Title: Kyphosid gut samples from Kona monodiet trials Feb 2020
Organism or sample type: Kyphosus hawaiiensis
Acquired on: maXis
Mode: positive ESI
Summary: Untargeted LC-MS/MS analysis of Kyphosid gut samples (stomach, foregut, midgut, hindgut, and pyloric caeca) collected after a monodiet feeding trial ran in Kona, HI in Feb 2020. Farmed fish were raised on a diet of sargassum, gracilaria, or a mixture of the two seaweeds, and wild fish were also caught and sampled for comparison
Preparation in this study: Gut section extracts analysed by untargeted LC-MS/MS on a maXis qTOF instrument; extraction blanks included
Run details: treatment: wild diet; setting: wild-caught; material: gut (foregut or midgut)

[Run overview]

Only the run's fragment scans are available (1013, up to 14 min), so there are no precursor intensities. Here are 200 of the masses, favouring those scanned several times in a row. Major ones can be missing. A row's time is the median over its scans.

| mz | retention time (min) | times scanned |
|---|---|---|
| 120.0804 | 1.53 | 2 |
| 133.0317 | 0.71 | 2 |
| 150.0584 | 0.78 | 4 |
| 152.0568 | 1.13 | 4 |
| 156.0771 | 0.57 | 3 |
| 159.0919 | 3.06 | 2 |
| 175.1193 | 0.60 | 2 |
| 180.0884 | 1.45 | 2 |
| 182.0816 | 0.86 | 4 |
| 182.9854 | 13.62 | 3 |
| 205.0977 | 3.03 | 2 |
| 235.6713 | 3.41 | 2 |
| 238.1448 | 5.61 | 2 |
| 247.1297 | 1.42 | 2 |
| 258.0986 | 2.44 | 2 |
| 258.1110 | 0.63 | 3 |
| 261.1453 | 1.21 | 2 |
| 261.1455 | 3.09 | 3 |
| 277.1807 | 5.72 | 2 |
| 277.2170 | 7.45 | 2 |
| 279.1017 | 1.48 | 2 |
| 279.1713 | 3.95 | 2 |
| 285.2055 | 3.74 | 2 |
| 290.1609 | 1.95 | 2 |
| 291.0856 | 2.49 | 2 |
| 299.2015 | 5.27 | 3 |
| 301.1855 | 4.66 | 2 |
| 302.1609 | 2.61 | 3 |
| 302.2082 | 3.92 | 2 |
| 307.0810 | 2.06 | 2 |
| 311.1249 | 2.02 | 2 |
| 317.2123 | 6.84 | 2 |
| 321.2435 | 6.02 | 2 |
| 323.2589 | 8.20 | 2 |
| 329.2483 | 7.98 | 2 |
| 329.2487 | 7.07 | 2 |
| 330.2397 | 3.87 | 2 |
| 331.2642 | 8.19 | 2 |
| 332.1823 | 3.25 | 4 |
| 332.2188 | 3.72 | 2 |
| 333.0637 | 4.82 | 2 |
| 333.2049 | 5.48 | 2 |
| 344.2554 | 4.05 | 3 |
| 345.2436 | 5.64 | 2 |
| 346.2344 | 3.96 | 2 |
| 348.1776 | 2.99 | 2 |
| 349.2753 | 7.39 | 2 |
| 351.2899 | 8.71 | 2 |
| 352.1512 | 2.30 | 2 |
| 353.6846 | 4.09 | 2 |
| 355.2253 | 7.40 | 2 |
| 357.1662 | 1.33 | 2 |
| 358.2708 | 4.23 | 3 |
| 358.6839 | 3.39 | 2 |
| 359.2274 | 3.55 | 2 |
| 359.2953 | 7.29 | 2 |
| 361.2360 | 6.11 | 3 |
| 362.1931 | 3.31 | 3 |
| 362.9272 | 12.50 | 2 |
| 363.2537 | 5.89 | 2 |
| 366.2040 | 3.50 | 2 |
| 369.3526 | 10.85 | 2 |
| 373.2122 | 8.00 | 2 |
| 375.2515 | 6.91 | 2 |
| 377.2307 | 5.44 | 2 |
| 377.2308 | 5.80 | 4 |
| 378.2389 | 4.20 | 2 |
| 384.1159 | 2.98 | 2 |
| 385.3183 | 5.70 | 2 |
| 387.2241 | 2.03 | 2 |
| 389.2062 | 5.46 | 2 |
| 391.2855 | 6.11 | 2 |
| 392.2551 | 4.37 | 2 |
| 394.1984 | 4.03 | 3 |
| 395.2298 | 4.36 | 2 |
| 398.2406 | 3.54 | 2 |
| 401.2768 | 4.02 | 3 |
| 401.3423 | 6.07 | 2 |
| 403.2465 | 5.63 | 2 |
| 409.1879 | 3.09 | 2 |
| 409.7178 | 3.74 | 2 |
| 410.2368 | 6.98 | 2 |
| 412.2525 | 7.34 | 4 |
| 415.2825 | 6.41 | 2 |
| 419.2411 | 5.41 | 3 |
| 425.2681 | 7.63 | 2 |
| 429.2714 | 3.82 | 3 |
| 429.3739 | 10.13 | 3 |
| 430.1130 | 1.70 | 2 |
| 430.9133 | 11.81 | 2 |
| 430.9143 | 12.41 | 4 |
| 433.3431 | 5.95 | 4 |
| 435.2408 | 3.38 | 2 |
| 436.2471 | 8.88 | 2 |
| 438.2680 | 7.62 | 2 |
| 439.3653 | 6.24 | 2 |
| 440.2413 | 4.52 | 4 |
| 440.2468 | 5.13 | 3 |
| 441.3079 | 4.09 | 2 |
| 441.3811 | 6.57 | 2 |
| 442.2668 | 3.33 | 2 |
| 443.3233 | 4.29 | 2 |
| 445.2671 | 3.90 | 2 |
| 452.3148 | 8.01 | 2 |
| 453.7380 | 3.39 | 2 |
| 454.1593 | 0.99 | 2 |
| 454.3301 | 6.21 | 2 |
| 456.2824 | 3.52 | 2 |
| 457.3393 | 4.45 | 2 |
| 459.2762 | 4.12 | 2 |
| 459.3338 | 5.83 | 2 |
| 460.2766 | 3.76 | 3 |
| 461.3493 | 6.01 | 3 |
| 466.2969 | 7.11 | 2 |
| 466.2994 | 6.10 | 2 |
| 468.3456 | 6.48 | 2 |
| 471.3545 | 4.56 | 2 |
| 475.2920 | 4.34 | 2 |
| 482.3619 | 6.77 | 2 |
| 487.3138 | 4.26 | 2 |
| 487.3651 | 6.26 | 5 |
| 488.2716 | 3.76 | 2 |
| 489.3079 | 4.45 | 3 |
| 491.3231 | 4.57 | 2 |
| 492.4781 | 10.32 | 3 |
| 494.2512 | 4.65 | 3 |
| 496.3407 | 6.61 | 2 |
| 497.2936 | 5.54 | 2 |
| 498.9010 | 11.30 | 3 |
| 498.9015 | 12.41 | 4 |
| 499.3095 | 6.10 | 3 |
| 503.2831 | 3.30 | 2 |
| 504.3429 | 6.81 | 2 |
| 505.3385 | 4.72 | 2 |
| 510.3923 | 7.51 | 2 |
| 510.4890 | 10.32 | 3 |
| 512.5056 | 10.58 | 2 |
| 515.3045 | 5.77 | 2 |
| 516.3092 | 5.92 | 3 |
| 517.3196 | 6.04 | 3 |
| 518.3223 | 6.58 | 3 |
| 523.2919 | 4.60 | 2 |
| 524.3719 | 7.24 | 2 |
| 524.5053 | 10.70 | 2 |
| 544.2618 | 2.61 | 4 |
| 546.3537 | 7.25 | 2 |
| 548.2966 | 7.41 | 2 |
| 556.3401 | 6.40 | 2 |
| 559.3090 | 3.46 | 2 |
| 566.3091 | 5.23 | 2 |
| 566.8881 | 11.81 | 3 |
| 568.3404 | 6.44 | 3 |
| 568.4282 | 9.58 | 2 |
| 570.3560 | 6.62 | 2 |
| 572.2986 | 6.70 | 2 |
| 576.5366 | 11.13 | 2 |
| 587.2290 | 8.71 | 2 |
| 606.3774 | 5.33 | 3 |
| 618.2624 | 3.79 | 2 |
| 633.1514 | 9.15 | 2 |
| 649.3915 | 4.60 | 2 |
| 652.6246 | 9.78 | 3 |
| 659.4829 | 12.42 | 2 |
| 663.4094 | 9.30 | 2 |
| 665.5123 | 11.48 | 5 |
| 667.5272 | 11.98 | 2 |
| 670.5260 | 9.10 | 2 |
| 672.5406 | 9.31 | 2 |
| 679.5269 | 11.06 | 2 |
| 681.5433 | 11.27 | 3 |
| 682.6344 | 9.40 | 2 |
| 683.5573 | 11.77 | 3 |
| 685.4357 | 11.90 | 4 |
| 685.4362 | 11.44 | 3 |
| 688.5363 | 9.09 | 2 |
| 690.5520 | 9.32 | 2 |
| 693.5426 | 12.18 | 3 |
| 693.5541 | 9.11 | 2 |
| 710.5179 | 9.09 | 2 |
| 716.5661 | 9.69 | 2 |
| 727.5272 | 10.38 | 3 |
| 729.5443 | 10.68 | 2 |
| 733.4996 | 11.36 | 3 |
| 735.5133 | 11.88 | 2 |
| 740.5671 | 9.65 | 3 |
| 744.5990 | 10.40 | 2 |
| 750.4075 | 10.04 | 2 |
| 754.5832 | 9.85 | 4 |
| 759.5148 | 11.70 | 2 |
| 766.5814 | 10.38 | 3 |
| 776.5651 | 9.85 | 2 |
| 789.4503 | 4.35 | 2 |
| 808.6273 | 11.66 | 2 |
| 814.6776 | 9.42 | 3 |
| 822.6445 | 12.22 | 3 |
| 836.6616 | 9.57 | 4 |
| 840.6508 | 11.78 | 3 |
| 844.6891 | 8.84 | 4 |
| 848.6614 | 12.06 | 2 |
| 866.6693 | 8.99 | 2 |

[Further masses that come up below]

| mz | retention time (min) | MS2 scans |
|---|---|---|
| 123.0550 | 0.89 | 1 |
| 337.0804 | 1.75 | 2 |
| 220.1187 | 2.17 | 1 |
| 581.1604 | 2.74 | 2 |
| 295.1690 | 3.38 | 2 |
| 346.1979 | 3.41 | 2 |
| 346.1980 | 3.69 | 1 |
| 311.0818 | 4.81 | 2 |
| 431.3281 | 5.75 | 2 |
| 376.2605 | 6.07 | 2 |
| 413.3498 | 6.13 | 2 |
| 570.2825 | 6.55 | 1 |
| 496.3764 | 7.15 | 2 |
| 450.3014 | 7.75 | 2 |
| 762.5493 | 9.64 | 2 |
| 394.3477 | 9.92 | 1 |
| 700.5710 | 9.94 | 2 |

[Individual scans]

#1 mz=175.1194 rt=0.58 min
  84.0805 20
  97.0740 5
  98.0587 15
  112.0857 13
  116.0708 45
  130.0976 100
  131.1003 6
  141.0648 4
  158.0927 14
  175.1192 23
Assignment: Arginine, NC(N)=NCCCC(N)C(=O)O; C6H14N4O2, [M+H]+. No standard was run. Likely class: Carboxylic acids and derivatives.
Chance of each structure for C6H14N4O2 [M+H]+: Arginine, NC(N)=NCCCC(N)C(=O)O, p=0.90; other, p=0.10
Fragment ions: 84.0805 C5H10N+ loss of CH5N3O2; 116.0708 C5H10NO2+ (piece *CCCC(N)C(=O)O); 130.0976 C5H12N3O+ loss of CH3NO; 158.0927 C6H12N3O2+ loss of NH3; 175.1192 precursor

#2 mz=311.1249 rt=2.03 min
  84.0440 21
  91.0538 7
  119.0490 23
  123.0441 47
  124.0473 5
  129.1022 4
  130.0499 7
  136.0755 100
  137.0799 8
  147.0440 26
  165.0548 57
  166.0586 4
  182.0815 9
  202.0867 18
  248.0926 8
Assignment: C14H18N2O6, seen as [M+H]+. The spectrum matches Glutamyltyrosine, NC(CCC(=O)NC(Cc1ccc(O)cc1)C(=O)O)C(=O)O (MSI level 2).
Fragment ions: 84.0440 C4H6NO+; 91.0538 C7H7+ benzyl/tropylium; 119.0490 C8H7O+; 123.0441 C7H7O2+; 130.0499 C5H8NO3+ (piece *C(=O)CCC(N)C(=O)O); 136.0755 C8H10NO+ tyrosine immonium; 147.0440 C9H7O2+; 165.0548 C9H9O3+ (piece *C(Cc1ccc(O)cc1)C(=O)O); 182.0815 C9H12NO3+ (piece *NC(Cc1ccc(O)cc1)C(=O)O); 202.0867 C12H12NO2+

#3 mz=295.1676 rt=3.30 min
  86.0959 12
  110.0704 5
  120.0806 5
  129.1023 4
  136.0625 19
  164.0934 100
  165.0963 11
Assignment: [M+H]+ of C15H22N2O4; a weak lead is H-Leu-Tyr-OH, CC(C)CC(N)C(=O)NC(Cc1ccc(O)cc1)C(=O)O or something close to it.
Chance of each structure for C15H22N2O4 [M+H]+: H-Leu-Tyr-OH, CC(C)CC(N)C(=O)NC(Cc1ccc(O)cc1)C(=O)O, p=0.14; Ile-Tyr, CCC(C)C(N)C(=O)NC(Cc1ccc(O)cc1)C(=O)O, p=0.08; 2-(6-aminohexanoylamino)-3-(4-hydroxyphenyl)propanoic acid, NCCCCCC(=O)NC(Cc1ccc(O)cc1)C(=O)O, p=0.04; other, p=0.74
Fragment ions: 86.0959 C5H12N+; 120.0806 C8H10N+; 129.1023 C6H13N2O+; 136.0625 C7H8N2O+•; 164.0934 C9H12N2O+•

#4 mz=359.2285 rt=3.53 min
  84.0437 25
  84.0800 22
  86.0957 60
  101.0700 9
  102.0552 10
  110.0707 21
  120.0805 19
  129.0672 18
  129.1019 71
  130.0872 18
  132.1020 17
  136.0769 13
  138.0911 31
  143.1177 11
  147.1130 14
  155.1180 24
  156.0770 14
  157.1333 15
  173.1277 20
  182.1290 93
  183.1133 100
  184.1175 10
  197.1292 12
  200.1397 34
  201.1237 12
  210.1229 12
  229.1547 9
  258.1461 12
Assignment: [M+H]+ of C16H30N4O5; a weak lead is Gln-Val-Leu, CC(C)CC(NC(=O)C(NC(=O)C(N)CCC(N)=O)C(C)C)C(=O)O or something close to it.
Chance of each structure for C16H30N4O5 [M+H]+: Gln-Val-Leu, CC(C)CC(NC(=O)C(NC(=O)C(N)CCC(N)=O)C(C)C)C(=O)O, p=0.28; Gln-Val-Ile, CCC(C)C(NC(=O)C(NC(=O)C(N)CCC(N)=O)C(C)C)C(=O)O, p=0.08; other, p=0.64
Fragment ions: 84.0437 C4H6NO+; 84.0800 C5H10N+; 86.0957 C5H12N+; 101.0700 C4H9N2O+; 102.0552 C4H8NO2+; 110.0707 C5H8N3+; 120.0805 C8H10N+; 129.1019 C6H13N2O+; 132.1020 C6H14NO2+; 138.0911 C8H12NO+; 143.1177 C7H15N2O+; 147.1130 C6H15N2O2+; 155.1180 C8H15N2O+; 156.0770 C6H10N3O2+; 157.1333 C8H17N2O+; 173.1277 C8H17N2O2+; 182.1290 C9H16N3O+; 183.1133 C9H15N2O2+; 197.1292 C10H17N2O2+; 200.1397 C9H18N3O2+; 201.1237 C9H17N2O3+; 210.1229 C10H16N3O2+; 229.1547 C11H21N2O3+

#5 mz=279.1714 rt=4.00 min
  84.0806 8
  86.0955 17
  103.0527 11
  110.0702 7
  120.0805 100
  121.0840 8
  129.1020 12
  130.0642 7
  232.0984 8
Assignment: [M+H]+ of C15H22N2O3; a weak lead is 2-[[(2S)-2-amino-3-phenylpropanoyl]amino]hexanoic acid, CCCCC(NC(=O)C(N)Cc1ccccc1)C(=O)O or something close to it. Likely class: Carboxylic acids and derivatives. This scan alone may not settle the call.
Fragment ions: 84.0806 C5H10N+; 86.0955 C5H12N+; 120.0805 C8H10N+; 129.1020 C6H13N2O+; 130.0642 C9H8N+

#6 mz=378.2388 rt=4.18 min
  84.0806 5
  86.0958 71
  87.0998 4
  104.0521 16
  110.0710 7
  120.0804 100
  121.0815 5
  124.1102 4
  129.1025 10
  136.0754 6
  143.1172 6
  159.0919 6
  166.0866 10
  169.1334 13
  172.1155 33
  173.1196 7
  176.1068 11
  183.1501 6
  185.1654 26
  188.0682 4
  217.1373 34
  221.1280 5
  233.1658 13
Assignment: [M+H]+ of C20H31N3O4; a weak lead is Val-Leu-Phe, CC(C)CC(NC(=O)C(N)C(C)C)C(=O)NC(Cc1ccccc1)C(=O)O or something close to it. Likely class: Polypeptides.
Fragment ions: 84.0806 C5H10N+; 86.0958 C5H12N+; 110.0710 C5H8N3+; 120.0804 C8H10N+; 129.1025 C6H13N2O+; 136.0754 C8H10NO+; 143.1172 C7H15N2O+; 159.0919 C10H11N2+; 166.0866 C9H12NO2+; 169.1334 C9H17N2O+; 176.1068 C11H14NO+; 185.1654 C10H21N2O+; 221.1280 C12H17N2O2+

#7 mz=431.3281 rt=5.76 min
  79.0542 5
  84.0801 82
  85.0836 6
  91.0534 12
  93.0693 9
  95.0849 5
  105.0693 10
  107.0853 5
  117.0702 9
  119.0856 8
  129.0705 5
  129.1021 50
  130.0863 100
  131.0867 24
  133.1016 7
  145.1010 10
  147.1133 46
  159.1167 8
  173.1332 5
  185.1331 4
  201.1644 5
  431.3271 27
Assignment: [M+H]+ of FA 20:5 amide of lysine, C26H42N2O3; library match, given at the level the spectrum supports. Double-bond position and branching are not determined.
Fragment ions: 79.0542 C6H7+; 84.0801 C5H10N+; 91.0534 C7H7+; 93.0693 C7H9+; 95.0849 C7H11+; 105.0693 C8H9+; 107.0853 C8H11+; 117.0702 C9H9+; 119.0856 C9H11+; 129.0705 C10H9+; 129.1021 C6H13N2O+; 130.0863 C6H12NO2+; 133.1016 C10H13+; 145.1010 C11H13+; 147.1133 C6H15N2O2+; 159.1167 C12H15+; 173.1332 C13H17+; 185.1331 C14H17+; 201.1644 C15H21+; 431.3271 precursor

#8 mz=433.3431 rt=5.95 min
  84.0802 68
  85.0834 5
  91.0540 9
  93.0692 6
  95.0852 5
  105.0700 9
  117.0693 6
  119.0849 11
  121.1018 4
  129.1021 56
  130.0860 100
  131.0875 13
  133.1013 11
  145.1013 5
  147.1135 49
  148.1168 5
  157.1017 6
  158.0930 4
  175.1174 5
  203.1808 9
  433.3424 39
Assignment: [M+H]+ of FA 20:4 amide of lysine, C26H44N2O3.
Fragment ions: 84.0802 C5H10N+; 91.0540 C7H7+; 93.0692 C7H9+; 95.0852 C7H11+; 105.0700 C8H9+; 117.0693 C9H9+; 119.0849 C9H11+; 121.1018 C9H13+; 129.1021 C6H13N2O+; 130.0860 C6H12NO2+; 133.1013 C10H13+; 145.1013 C11H13+; 147.1135 C6H15N2O2+; 157.1017 C12H13+; 433.3424 precursor

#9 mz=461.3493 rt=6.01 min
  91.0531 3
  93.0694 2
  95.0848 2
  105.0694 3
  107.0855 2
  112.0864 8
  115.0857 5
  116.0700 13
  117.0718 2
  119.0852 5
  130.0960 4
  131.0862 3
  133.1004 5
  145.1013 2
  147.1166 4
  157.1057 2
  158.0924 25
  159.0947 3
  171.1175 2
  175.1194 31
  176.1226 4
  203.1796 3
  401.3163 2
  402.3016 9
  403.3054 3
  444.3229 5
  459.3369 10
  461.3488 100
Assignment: Lipid FA 20:4 amide of arginine (C26H44N4O3, [M+H]+), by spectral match.
Fragment ions: 91.0531 C7H7+; 93.0694 C7H9+; 95.0848 C7H11+; 105.0694 C8H9+; 107.0855 C8H11+; 112.0864 C5H10N3+; 115.0857 C5H11N2O+; 116.0700 C5H10NO2+; 119.0852 C9H11+; 131.0862 C10H11+; 133.1004 C10H13+; 145.1013 C11H13+; 147.1166 C11H15+; 158.0924 C6H12N3O2+; 171.1175 C13H15+; 175.1194 C6H15N4O2+; 203.1796 C15H23+; 401.3163 C25H41N2O2+ loss of CH4N2O; 444.3229 C26H42N3O3+ loss of NH3; 461.3488 precursor

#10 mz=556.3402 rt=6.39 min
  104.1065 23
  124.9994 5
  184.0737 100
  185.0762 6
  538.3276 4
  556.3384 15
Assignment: Fragments are those of a lysophosphatidylcholine. Mass fits LPC 21:5, C29H50NO7P, as [M+H]+.
Fragment ions: 104.1065 C5H14NO+; 124.9994 C2H6O4P+; 184.0737 C5H15NO4P+; 538.3276 C29H49NO6P+ loss of H2O; 556.3384 precursor

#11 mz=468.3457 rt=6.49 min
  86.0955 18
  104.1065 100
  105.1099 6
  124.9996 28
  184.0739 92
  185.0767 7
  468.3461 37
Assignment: A weak lead: LPC O-15:0, C23H50NO6P, [M+H]+.
Fragment ions: 86.0955 C5H12N+; 104.1065 C5H14NO+; 124.9996 C2H6O4P+; 184.0739 C5H15NO4P+; 468.3461 precursor

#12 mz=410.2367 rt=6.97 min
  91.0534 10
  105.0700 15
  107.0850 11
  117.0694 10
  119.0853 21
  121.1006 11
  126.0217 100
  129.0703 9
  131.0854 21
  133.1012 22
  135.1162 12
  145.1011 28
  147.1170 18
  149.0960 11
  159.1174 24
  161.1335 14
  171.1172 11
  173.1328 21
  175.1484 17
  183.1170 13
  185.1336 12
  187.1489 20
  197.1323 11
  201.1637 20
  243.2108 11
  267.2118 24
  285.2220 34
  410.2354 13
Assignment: [M+H]+ of FA 20:5 amide of taurine, C22H35NO4S; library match, given at the level the spectrum supports.
Fragment ions: 91.0534 C7H7+; 105.0700 C8H9+; 107.0850 C8H11+; 117.0694 C9H9+; 119.0853 C9H11+; 121.1006 C9H13+; 126.0217 C2H8NO3S+; 129.0703 C10H9+; 131.0854 C10H11+; 133.1012 C10H13+; 135.1162 C10H15+; 145.1011 C11H13+; 147.1170 C11H15+; 149.0960 C10H13O+; 159.1174 C12H15+; 171.1172 C13H15+; 173.1328 C13H17+; 175.1484 C13H19+; 183.1170 C14H15+; 197.1323 C15H17+; 201.1637 C15H21+; 243.2108 C18H27+; 285.2220 C20H29O+; 410.2354 precursor

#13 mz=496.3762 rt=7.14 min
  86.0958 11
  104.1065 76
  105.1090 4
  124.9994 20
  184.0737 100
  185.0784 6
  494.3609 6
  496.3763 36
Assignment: Probably LPC O-17:0, C25H54NO6P, as [M+H]+.
Fragment ions: 86.0958 C5H12N+; 104.1065 C5H14NO+; 124.9994 C2H6O4P+; 184.0737 C5H15NO4P+; 496.3763 precursor

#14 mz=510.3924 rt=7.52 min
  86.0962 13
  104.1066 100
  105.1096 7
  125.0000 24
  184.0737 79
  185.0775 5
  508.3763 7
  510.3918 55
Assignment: [M+H]+ of LPC O-18:0, C26H56NO6P; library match, given at the level the spectrum supports.
Fragment ions: 86.0962 C5H12N+; 104.1066 C5H14NO+; 125.0000 C2H6O4P+; 184.0737 C5H15NO4P+; 510.3918 precursor

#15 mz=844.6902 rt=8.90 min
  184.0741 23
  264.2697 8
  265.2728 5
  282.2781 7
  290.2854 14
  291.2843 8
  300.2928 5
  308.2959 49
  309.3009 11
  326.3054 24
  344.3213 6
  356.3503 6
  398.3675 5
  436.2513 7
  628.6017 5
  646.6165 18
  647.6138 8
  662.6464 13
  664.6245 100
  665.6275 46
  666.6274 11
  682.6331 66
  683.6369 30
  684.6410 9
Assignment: A weak lead: HexCer 42:1;O4, C48H93NO10, [M+H]+.
Fragment ions: 282.2781 C18H36NO+; 326.3054 C20H40NO2+; 356.3503 C22H46NO2+; 647.6138 C46H79O+; 662.6464 C43H84NO3+; 664.6245 C42H82NO4+; 682.6331 C42H84NO5+

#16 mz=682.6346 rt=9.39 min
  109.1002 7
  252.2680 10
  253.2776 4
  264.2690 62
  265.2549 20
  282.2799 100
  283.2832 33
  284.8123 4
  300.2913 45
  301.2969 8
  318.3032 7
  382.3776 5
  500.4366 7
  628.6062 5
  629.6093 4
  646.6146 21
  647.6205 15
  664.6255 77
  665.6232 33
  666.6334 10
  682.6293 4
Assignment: A weak lead: Cer 42:1;O4, C42H83NO5, [M+H]+.
Fragment ions: 109.1002 C8H13+; 252.2680 C17H34N+; 264.2690 C18H34N+; 282.2799 C18H36NO+; 646.6146 C42H80NO3+ loss of 2 H2O; 664.6255 C42H82NO4+ loss of H2O; 682.6293 precursor

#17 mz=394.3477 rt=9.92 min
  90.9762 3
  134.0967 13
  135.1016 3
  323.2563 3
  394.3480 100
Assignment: [M+H]+ of C28H43N; best candidate, uncertain: DODPA, CC(C)(C)CC(C)(C)c1ccc(Nc2ccc(C(C)(C)CC(C)(C)C)cc2)cc1. This scan alone may not settle the call.
Chance of each structure for C28H43N [M+H]+: DODPA, CC(C)(C)CC(C)(C)c1ccc(Nc2ccc(C(C)(C)CC(C)(C)C)cc2)cc1, p=0.66; CCCCCC(C)(C)c1ccc(Nc2ccc(C(C)(C)CCCCC)cc2)cc1, p=0.11; CCC(C)(C)C(C)(C)c1ccc(Nc2ccc(C(C)(C)C(C)(C)CC)cc2)cc1, p=0.04; other, p=0.19
Fragment ions: 134.0967 C9H12N+; 394.3480 precursor

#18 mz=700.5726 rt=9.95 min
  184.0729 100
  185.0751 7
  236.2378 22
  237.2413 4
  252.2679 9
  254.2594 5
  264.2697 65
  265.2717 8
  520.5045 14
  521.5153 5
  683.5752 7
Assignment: HexCer 34:1;O2, C40H77NO8, [M+H]+; hexosylceramide by its class-specific fragments. Sum composition; the individual chains are not resolved.
Fragment ions: 236.2378 C16H30N+; 252.2679 C17H34N+

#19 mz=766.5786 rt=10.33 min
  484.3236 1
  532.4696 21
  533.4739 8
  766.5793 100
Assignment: Probably HexCer 36:1;O3, C42H81NO9, as [M+Na]+. This ion alone may not settle the call.
Fragment ions: 484.3236 C24H47NNaO7+; 766.5793 precursor

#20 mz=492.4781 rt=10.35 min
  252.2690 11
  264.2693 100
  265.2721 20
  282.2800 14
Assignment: Lipid: Cer 18:1;O2/14:0 (C32H63NO3, [M+H-H2O]+).
Fragment ions: 252.2690 C17H34N+; 264.2693 C18H34N+; 282.2800 C18H36NO+

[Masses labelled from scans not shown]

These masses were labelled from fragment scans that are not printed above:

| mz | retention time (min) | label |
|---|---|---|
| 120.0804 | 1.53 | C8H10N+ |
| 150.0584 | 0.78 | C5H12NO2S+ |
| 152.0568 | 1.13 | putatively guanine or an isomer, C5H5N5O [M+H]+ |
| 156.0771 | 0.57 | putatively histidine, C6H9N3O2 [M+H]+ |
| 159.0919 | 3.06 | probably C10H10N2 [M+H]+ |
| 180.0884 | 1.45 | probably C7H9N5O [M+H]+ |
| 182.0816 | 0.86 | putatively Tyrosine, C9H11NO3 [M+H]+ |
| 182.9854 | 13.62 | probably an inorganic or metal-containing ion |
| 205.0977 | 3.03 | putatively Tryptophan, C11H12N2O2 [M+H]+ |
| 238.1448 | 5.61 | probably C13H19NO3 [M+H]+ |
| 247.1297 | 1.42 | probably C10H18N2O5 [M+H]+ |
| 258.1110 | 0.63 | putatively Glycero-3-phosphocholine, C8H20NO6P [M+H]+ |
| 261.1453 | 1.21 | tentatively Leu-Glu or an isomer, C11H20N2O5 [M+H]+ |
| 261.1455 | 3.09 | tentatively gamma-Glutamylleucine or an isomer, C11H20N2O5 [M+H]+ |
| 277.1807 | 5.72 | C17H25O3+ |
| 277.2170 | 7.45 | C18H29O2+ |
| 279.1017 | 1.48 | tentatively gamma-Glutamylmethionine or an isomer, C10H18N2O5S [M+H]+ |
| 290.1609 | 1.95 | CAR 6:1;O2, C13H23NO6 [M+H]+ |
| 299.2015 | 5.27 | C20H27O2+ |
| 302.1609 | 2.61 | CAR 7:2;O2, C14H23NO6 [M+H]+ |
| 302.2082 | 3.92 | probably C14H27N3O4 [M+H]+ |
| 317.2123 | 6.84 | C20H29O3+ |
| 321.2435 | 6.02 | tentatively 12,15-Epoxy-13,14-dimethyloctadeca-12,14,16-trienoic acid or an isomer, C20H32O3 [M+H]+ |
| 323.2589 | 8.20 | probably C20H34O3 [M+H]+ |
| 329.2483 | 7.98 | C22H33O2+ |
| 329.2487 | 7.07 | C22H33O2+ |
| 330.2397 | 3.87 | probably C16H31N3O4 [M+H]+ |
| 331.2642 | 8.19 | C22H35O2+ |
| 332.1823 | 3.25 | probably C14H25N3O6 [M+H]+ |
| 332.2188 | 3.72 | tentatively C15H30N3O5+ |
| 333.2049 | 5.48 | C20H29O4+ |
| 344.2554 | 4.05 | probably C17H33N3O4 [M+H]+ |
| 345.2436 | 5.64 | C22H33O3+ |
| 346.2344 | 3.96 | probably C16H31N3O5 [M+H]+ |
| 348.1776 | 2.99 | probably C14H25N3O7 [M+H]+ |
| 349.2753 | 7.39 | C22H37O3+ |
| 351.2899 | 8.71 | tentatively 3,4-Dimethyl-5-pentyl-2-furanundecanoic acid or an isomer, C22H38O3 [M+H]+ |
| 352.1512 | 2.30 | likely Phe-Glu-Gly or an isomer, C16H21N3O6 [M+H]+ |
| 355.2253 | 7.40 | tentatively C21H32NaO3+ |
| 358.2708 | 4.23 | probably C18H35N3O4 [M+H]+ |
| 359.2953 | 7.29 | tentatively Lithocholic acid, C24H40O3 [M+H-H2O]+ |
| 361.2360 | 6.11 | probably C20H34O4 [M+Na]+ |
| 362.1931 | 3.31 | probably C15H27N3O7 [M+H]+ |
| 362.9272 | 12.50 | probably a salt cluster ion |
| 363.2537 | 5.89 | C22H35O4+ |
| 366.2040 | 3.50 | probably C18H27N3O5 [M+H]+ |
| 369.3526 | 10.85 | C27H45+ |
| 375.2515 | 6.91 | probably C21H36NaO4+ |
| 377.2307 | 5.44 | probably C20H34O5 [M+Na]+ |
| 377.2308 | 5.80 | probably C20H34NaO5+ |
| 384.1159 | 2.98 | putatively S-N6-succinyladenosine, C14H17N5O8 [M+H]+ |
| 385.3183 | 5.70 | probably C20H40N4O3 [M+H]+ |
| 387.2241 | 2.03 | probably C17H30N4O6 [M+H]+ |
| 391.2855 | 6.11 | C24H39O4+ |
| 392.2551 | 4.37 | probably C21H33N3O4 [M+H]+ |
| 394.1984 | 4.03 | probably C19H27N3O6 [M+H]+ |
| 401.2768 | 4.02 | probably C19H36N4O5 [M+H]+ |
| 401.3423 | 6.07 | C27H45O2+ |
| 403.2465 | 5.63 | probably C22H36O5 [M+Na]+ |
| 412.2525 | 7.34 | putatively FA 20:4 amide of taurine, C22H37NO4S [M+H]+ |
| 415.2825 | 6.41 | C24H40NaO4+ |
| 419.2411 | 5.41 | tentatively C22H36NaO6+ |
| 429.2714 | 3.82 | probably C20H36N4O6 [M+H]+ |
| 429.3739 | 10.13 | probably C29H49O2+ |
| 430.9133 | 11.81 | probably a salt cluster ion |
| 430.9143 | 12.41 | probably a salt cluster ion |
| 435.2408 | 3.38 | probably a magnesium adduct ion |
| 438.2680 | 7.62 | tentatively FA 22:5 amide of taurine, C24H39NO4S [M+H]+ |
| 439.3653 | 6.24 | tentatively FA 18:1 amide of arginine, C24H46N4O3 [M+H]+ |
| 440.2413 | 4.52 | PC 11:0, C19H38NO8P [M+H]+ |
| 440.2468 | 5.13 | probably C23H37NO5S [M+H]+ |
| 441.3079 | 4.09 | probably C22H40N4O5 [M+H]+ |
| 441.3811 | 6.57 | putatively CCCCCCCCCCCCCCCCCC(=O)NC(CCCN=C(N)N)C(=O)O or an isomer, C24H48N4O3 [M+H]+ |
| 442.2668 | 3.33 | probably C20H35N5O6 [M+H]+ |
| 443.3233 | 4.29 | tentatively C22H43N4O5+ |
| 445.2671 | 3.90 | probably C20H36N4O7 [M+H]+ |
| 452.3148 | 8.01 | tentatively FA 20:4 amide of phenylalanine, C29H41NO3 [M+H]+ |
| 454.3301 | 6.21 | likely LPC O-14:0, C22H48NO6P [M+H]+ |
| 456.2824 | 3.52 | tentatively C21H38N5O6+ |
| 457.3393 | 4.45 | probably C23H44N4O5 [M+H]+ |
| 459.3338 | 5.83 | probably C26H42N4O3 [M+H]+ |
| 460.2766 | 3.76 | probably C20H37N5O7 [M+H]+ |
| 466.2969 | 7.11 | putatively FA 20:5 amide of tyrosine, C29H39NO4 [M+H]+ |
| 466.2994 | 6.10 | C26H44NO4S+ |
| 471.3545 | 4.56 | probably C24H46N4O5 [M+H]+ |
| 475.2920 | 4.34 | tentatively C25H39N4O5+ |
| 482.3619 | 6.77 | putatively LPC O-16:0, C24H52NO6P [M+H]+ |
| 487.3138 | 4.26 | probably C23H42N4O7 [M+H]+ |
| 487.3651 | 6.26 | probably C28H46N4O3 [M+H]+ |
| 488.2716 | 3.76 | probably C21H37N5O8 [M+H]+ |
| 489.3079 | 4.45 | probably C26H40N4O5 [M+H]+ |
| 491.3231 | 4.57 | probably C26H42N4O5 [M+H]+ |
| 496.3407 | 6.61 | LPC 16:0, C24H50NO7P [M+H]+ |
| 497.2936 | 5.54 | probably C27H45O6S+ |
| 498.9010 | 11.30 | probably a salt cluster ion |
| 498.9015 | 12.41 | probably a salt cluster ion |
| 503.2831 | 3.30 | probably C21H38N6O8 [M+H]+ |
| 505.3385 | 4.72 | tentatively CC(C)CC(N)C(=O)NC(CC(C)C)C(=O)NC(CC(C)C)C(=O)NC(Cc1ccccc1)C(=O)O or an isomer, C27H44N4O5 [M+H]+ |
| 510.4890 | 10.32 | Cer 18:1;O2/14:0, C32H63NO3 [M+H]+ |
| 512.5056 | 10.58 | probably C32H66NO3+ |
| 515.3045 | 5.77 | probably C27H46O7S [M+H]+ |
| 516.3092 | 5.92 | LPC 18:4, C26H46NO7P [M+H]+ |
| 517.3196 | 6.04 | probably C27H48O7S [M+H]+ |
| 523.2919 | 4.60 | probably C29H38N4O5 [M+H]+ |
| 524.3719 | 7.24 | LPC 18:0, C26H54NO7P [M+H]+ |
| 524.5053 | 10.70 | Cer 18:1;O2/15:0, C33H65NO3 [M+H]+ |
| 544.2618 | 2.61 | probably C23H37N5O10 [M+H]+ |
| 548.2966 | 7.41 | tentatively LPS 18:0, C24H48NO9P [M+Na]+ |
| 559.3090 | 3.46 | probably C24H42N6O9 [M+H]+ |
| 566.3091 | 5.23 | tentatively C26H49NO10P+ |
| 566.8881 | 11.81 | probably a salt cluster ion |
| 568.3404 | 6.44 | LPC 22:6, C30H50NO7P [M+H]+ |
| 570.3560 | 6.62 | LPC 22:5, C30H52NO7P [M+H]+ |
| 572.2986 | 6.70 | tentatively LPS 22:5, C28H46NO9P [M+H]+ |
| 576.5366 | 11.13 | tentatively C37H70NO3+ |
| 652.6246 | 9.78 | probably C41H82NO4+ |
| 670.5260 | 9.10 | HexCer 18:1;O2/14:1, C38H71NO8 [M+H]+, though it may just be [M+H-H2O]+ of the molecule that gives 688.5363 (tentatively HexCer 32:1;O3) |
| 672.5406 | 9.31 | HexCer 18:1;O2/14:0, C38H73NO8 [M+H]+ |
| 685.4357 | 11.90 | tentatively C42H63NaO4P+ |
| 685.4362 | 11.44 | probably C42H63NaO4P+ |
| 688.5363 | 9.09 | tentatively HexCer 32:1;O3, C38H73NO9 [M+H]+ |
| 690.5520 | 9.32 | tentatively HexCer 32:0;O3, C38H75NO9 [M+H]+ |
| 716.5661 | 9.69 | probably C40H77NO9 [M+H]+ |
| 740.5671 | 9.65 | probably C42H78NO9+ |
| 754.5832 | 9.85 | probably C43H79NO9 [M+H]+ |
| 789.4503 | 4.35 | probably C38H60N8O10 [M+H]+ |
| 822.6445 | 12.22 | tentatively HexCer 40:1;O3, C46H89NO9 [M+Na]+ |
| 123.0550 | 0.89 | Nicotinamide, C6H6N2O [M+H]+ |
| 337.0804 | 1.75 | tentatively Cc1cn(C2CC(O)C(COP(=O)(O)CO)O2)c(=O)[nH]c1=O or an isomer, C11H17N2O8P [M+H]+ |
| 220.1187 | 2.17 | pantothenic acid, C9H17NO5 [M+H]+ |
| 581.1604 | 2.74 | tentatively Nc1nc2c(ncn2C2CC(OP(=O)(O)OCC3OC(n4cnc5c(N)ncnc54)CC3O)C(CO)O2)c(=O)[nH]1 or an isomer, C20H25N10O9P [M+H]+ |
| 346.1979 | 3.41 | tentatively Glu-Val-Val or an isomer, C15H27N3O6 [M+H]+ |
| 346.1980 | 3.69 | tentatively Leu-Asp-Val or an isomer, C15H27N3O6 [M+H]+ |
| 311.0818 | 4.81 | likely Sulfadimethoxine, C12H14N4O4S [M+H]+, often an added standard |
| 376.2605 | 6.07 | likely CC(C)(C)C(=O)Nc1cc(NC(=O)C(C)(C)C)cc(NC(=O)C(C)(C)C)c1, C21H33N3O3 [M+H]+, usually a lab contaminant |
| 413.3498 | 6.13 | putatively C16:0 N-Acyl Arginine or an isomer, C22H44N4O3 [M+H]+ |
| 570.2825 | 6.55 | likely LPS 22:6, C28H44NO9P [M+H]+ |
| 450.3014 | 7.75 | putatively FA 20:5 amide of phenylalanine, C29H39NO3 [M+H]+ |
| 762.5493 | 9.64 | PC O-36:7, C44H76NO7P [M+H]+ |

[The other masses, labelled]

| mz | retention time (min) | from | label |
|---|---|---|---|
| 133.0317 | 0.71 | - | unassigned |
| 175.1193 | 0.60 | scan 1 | Arginine, C6H14N4O2 [M+H]+ |
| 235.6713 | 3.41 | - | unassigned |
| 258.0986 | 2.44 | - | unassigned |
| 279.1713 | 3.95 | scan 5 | tentatively 2-[[(2S)-2-amino-3-phenylpropanoyl]amino]hexanoic acid or an isomer, C15H22N2O3 [M+H]+ |
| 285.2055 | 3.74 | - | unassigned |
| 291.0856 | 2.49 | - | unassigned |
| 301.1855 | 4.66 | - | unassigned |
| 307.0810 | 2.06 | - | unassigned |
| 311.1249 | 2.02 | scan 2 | putatively Glutamyltyrosine, C14H18N2O6 [M+H]+ |
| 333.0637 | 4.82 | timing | probably [M+Na]+ of the molecule that gives 311.0818 (likely Sulfadimethoxine), often an added standard |
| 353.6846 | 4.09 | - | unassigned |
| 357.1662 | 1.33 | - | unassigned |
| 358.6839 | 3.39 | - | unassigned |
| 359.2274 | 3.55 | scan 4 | tentatively Gln-Val-Leu or an isomer, C16H30N4O5 [M+H]+ |
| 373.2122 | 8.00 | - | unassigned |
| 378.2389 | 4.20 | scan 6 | tentatively Val-Leu-Phe or an isomer, C20H31N3O4 [M+H]+ |
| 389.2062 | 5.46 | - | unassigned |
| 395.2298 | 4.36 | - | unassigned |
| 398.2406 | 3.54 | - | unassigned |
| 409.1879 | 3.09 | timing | probably [2M+H]+ of the molecule that gives 205.0977 (putatively Tryptophan) |
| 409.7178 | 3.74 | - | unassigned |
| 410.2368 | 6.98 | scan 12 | putatively FA 20:5 amide of taurine, C22H35NO4S [M+H]+ |
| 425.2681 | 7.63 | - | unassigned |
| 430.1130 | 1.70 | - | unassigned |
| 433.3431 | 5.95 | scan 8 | FA 20:4 amide of lysine, C26H44N2O3 [M+H]+ |
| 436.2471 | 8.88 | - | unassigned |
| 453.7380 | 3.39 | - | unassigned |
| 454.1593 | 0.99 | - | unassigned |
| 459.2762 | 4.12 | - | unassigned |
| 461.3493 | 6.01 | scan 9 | putatively FA 20:4 amide of arginine, C26H44N4O3 [M+H]+ |
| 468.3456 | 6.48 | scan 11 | tentatively LPC O-15:0, C23H50NO6P [M+H]+ |
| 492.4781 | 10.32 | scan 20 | Cer 18:1;O2/14:0, C32H63NO3 [M+H-H2O]+ |
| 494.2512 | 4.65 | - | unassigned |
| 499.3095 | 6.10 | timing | probably [M+H-H2O]+ of the molecule that gives 517.3196 (C27H48O7S) |
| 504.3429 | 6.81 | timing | probably [M+Na]+ of the molecule that gives 482.3619 (putatively LPC O-16:0) |
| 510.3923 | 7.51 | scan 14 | putatively LPC O-18:0, C26H56NO6P [M+H]+ |
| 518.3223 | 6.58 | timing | probably [M+Na]+ of the molecule that gives 496.3407 (LPC 16:0) |
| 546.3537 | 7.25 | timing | probably [M+Na]+ of the molecule that gives 524.3719 (LPC 18:0) |
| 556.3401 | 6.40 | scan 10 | LPC 21:5, C29H50NO7P [M+H]+ |
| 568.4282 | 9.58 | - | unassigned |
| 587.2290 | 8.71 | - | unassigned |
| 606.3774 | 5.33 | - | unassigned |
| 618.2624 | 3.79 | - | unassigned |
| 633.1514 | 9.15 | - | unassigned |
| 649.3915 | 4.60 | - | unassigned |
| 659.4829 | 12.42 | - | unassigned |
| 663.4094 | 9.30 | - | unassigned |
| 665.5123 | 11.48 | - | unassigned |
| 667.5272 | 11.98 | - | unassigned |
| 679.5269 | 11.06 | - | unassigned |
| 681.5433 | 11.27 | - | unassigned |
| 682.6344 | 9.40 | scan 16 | tentatively Cer 42:1;O4, C42H83NO5 [M+H]+ |
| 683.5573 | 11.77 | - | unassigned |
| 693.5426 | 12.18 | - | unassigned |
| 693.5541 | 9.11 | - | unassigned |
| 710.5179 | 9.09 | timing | probably [M+Na]+ of the molecule that gives 688.5363 (tentatively HexCer 32:1;O3) |
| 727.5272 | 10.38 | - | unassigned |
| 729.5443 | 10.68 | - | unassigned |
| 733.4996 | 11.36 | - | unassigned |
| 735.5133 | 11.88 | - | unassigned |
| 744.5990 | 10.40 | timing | probably [M+H]+ of the molecule that gives 766.5814 (likely HexCer 36:1;O3) |
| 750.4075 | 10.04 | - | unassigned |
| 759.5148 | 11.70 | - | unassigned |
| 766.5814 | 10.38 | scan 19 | likely HexCer 36:1;O3, C42H81NO9 [M+Na]+ |
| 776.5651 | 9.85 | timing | probably [M+Na]+ of the molecule that gives 754.5832 (C43H79NO9) |
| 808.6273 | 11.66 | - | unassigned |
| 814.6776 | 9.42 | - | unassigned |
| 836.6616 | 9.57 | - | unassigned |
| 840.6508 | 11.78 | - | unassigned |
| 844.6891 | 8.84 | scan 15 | tentatively HexCer 42:1;O4, C48H93NO10 [M+H]+ |
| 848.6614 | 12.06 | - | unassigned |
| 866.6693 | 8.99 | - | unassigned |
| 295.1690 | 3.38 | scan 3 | tentatively H-Leu-Tyr-OH or an isomer, C15H22N2O4 [M+H]+ |
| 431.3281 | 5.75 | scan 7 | putatively FA 20:5 amide of lysine, C26H42N2O3 [M+H]+ |
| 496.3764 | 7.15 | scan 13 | likely LPC O-17:0, C25H54NO6P [M+H]+ |
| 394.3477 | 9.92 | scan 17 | tentatively DODPA, C28H43N [M+H]+, usually a lab contaminant |
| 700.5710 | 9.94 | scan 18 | HexCer 34:1;O2, C40H77NO8 [M+H]+ |

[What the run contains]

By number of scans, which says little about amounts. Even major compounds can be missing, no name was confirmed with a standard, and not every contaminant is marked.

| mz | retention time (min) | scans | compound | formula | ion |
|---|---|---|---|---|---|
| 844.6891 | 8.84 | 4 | tentatively HexCer 42:1;O4 | C48H93NO10 | [M+H]+ |
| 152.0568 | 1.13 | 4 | putatively guanine or an isomer | C5H5N5O | [M+H]+ |
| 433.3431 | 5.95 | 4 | FA 20:4 amide of lysine | C26H44N2O3 | [M+H]+ |
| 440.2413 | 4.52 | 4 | PC 11:0 | C19H38NO8P | [M+H]+ |
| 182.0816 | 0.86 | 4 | putatively Tyrosine | C9H11NO3 | [M+H]+ |
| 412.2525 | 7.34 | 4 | putatively FA 20:4 amide of taurine | C22H37NO4S | [M+H]+ |
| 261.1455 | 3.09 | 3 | tentatively gamma-Glutamylleucine or an isomer | C11H20N2O5 | [M+H]+ |
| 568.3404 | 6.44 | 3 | LPC 22:6 | C30H50NO7P | [M+H]+ |
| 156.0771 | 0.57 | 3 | putatively histidine | C6H9N3O2 | [M+H]+ |
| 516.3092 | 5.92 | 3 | LPC 18:4 | C26H46NO7P | [M+H]+ |
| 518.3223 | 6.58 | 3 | LPC 16:0 | C24H50NO7P | probably [M+Na]+ |
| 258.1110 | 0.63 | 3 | putatively Glycero-3-phosphocholine | C8H20NO6P | [M+H]+ |
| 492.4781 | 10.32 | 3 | Cer 18:1;O2/14:0 | C32H63NO3 | [M+H-H2O]+ |
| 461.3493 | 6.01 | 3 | putatively FA 20:4 amide of arginine | C26H44N4O3 | [M+H]+ |
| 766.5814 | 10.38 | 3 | likely HexCer 36:1;O3 | C42H81NO9 | [M+Na]+ |
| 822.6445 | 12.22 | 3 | tentatively HexCer 40:1;O3 | C46H89NO9 | [M+Na]+ |
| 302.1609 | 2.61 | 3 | CAR 7:2;O2 | C14H23NO6 | [M+H]+ |
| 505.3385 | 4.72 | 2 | tentatively CC(C)CC(N)C(=O)NC(CC(C)C)C(=O)NC(CC(C)C)C(=O)NC(Cc1ccccc1)C(=O)O or an isomer | C27H44N4O5 | [M+H]+ |
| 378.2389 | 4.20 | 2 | tentatively Val-Leu-Phe or an isomer | C20H31N3O4 | [M+H]+ |
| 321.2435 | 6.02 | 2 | tentatively 12,15-Epoxy-13,14-dimethyloctadeca-12,14,16-trienoic acid or an isomer | C20H32O3 | [M+H]+ |
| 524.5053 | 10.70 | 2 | Cer 18:1;O2/15:0 | C33H65NO3 | [M+H]+ |
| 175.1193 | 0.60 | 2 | Arginine | C6H14N4O2 | [M+H]+ |
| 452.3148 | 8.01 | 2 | tentatively FA 20:4 amide of phenylalanine | C29H41NO3 | [M+H]+ |
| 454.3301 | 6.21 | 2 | likely LPC O-14:0 | C22H48NO6P | [M+H]+ |
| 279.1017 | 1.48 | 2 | tentatively gamma-Glutamylmethionine or an isomer | C10H18N2O5S | [M+H]+ |
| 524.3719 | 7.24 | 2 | LPC 18:0 | C26H54NO7P | [M+H]+ |
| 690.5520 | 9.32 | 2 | tentatively HexCer 32:0;O3 | C38H75NO9 | [M+H]+ |
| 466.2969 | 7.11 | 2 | putatively FA 20:5 amide of tyrosine | C29H39NO4 | [M+H]+ |
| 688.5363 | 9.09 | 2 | tentatively HexCer 32:1;O3 | C38H73NO9 | [M+H]+ |
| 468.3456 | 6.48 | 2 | tentatively LPC O-15:0 | C23H50NO6P | [M+H]+ |
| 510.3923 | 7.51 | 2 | putatively LPC O-18:0 | C26H56NO6P | [M+H]+ |
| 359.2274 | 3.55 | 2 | tentatively Gln-Val-Leu or an isomer | C16H30N4O5 | [M+H]+ |
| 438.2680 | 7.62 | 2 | tentatively FA 22:5 amide of taurine | C24H39NO4S | [M+H]+ |
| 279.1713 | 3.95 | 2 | tentatively 2-[[(2S)-2-amino-3-phenylpropanoyl]amino]hexanoic acid or an isomer | C15H22N2O3 | [M+H]+ |
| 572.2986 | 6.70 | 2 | tentatively LPS 22:5 | C28H46NO9P | [M+H]+ |
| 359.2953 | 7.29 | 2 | tentatively Lithocholic acid | C24H40O3 | [M+H-H2O]+ |
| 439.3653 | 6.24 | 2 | tentatively FA 18:1 amide of arginine | C24H46N4O3 | [M+H]+ |
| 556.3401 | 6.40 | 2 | LPC 21:5 | C29H50NO7P | [M+H]+ |
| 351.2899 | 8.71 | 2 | tentatively 3,4-Dimethyl-5-pentyl-2-furanundecanoic acid or an isomer | C22H38O3 | [M+H]+ |
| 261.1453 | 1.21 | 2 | tentatively Leu-Glu or an isomer | C11H20N2O5 | [M+H]+ |
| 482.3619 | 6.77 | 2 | putatively LPC O-16:0 | C24H52NO6P | [M+H]+ |
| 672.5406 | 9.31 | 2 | HexCer 18:1;O2/14:0 | C38H73NO8 | [M+H]+ |
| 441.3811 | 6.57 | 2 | putatively CCCCCCCCCCCCCCCCCC(=O)NC(CCCN=C(N)N)C(=O)O or an isomer | C24H48N4O3 | [M+H]+ |
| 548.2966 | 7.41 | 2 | tentatively LPS 18:0 | C24H48NO9P | [M+Na]+ |
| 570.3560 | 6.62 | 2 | LPC 22:5 | C30H52NO7P | [M+H]+ |
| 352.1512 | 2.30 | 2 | likely Phe-Glu-Gly or an isomer | C16H21N3O6 | [M+H]+ |
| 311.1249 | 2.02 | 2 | putatively Glutamyltyrosine | C14H18N2O6 | [M+H]+ |
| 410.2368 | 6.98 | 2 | putatively FA 20:5 amide of taurine | C22H35NO4S | [M+H]+ |
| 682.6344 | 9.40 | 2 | tentatively Cer 42:1;O4 | C42H83NO5 | [M+H]+ |
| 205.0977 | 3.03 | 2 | putatively Tryptophan | C11H12N2O2 | [M+H]+ |
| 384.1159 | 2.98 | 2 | putatively S-N6-succinyladenosine | C14H17N5O8 | [M+H]+ |
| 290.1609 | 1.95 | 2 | CAR 6:1;O2 | C13H23NO6 | [M+H]+ |
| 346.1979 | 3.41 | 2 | tentatively Glu-Val-Val or an isomer | C15H27N3O6 | [M+H]+ |
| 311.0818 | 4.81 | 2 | likely Sulfadimethoxine, often an added standard | C12H14N4O4S | [M+H]+ |
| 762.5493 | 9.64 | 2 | PC O-36:7 | C44H76NO7P | [M+H]+ |
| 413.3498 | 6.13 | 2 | putatively C16:0 N-Acyl Arginine or an isomer | C22H44N4O3 | [M+H]+ |
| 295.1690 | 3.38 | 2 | tentatively H-Leu-Tyr-OH or an isomer | C15H22N2O4 | [M+H]+ |
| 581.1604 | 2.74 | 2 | tentatively Nc1nc2c(ncn2C2CC(OP(=O)(O)OCC3OC(n4cnc5c(N)ncnc54)CC3O)C(CO)O2)c(=O)[nH]1 or an isomer | C20H25N10O9P | [M+H]+ |
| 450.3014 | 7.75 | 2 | putatively FA 20:5 amide of phenylalanine | C29H39NO3 | [M+H]+ |
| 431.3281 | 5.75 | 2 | putatively FA 20:5 amide of lysine | C26H42N2O3 | [M+H]+ |
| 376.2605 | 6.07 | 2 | likely CC(C)(C)C(=O)Nc1cc(NC(=O)C(C)(C)C)cc(NC(=O)C(C)(C)C)c1, usually a lab contaminant | C21H33N3O3 | [M+H]+ |
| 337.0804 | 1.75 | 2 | tentatively Cc1cn(C2CC(O)C(COP(=O)(O)CO)O2)c(=O)[nH]c1=O or an isomer | C11H17N2O8P | [M+H]+ |
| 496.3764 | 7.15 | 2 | likely LPC O-17:0 | C25H54NO6P | [M+H]+ |
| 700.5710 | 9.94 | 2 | HexCer 34:1;O2 | C40H77NO8 | [M+H]+ |
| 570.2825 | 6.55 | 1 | likely LPS 22:6 | C28H44NO9P | [M+H]+ |
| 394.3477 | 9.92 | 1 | tentatively DODPA, usually a lab contaminant | C28H43N | [M+H]+ |
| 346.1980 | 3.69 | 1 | tentatively Leu-Asp-Val or an isomer | C15H27N3O6 | [M+H]+ |
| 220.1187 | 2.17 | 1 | pantothenic acid | C9H17NO5 | [M+H]+ |
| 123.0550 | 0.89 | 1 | Nicotinamide | C6H6N2O | [M+H]+ |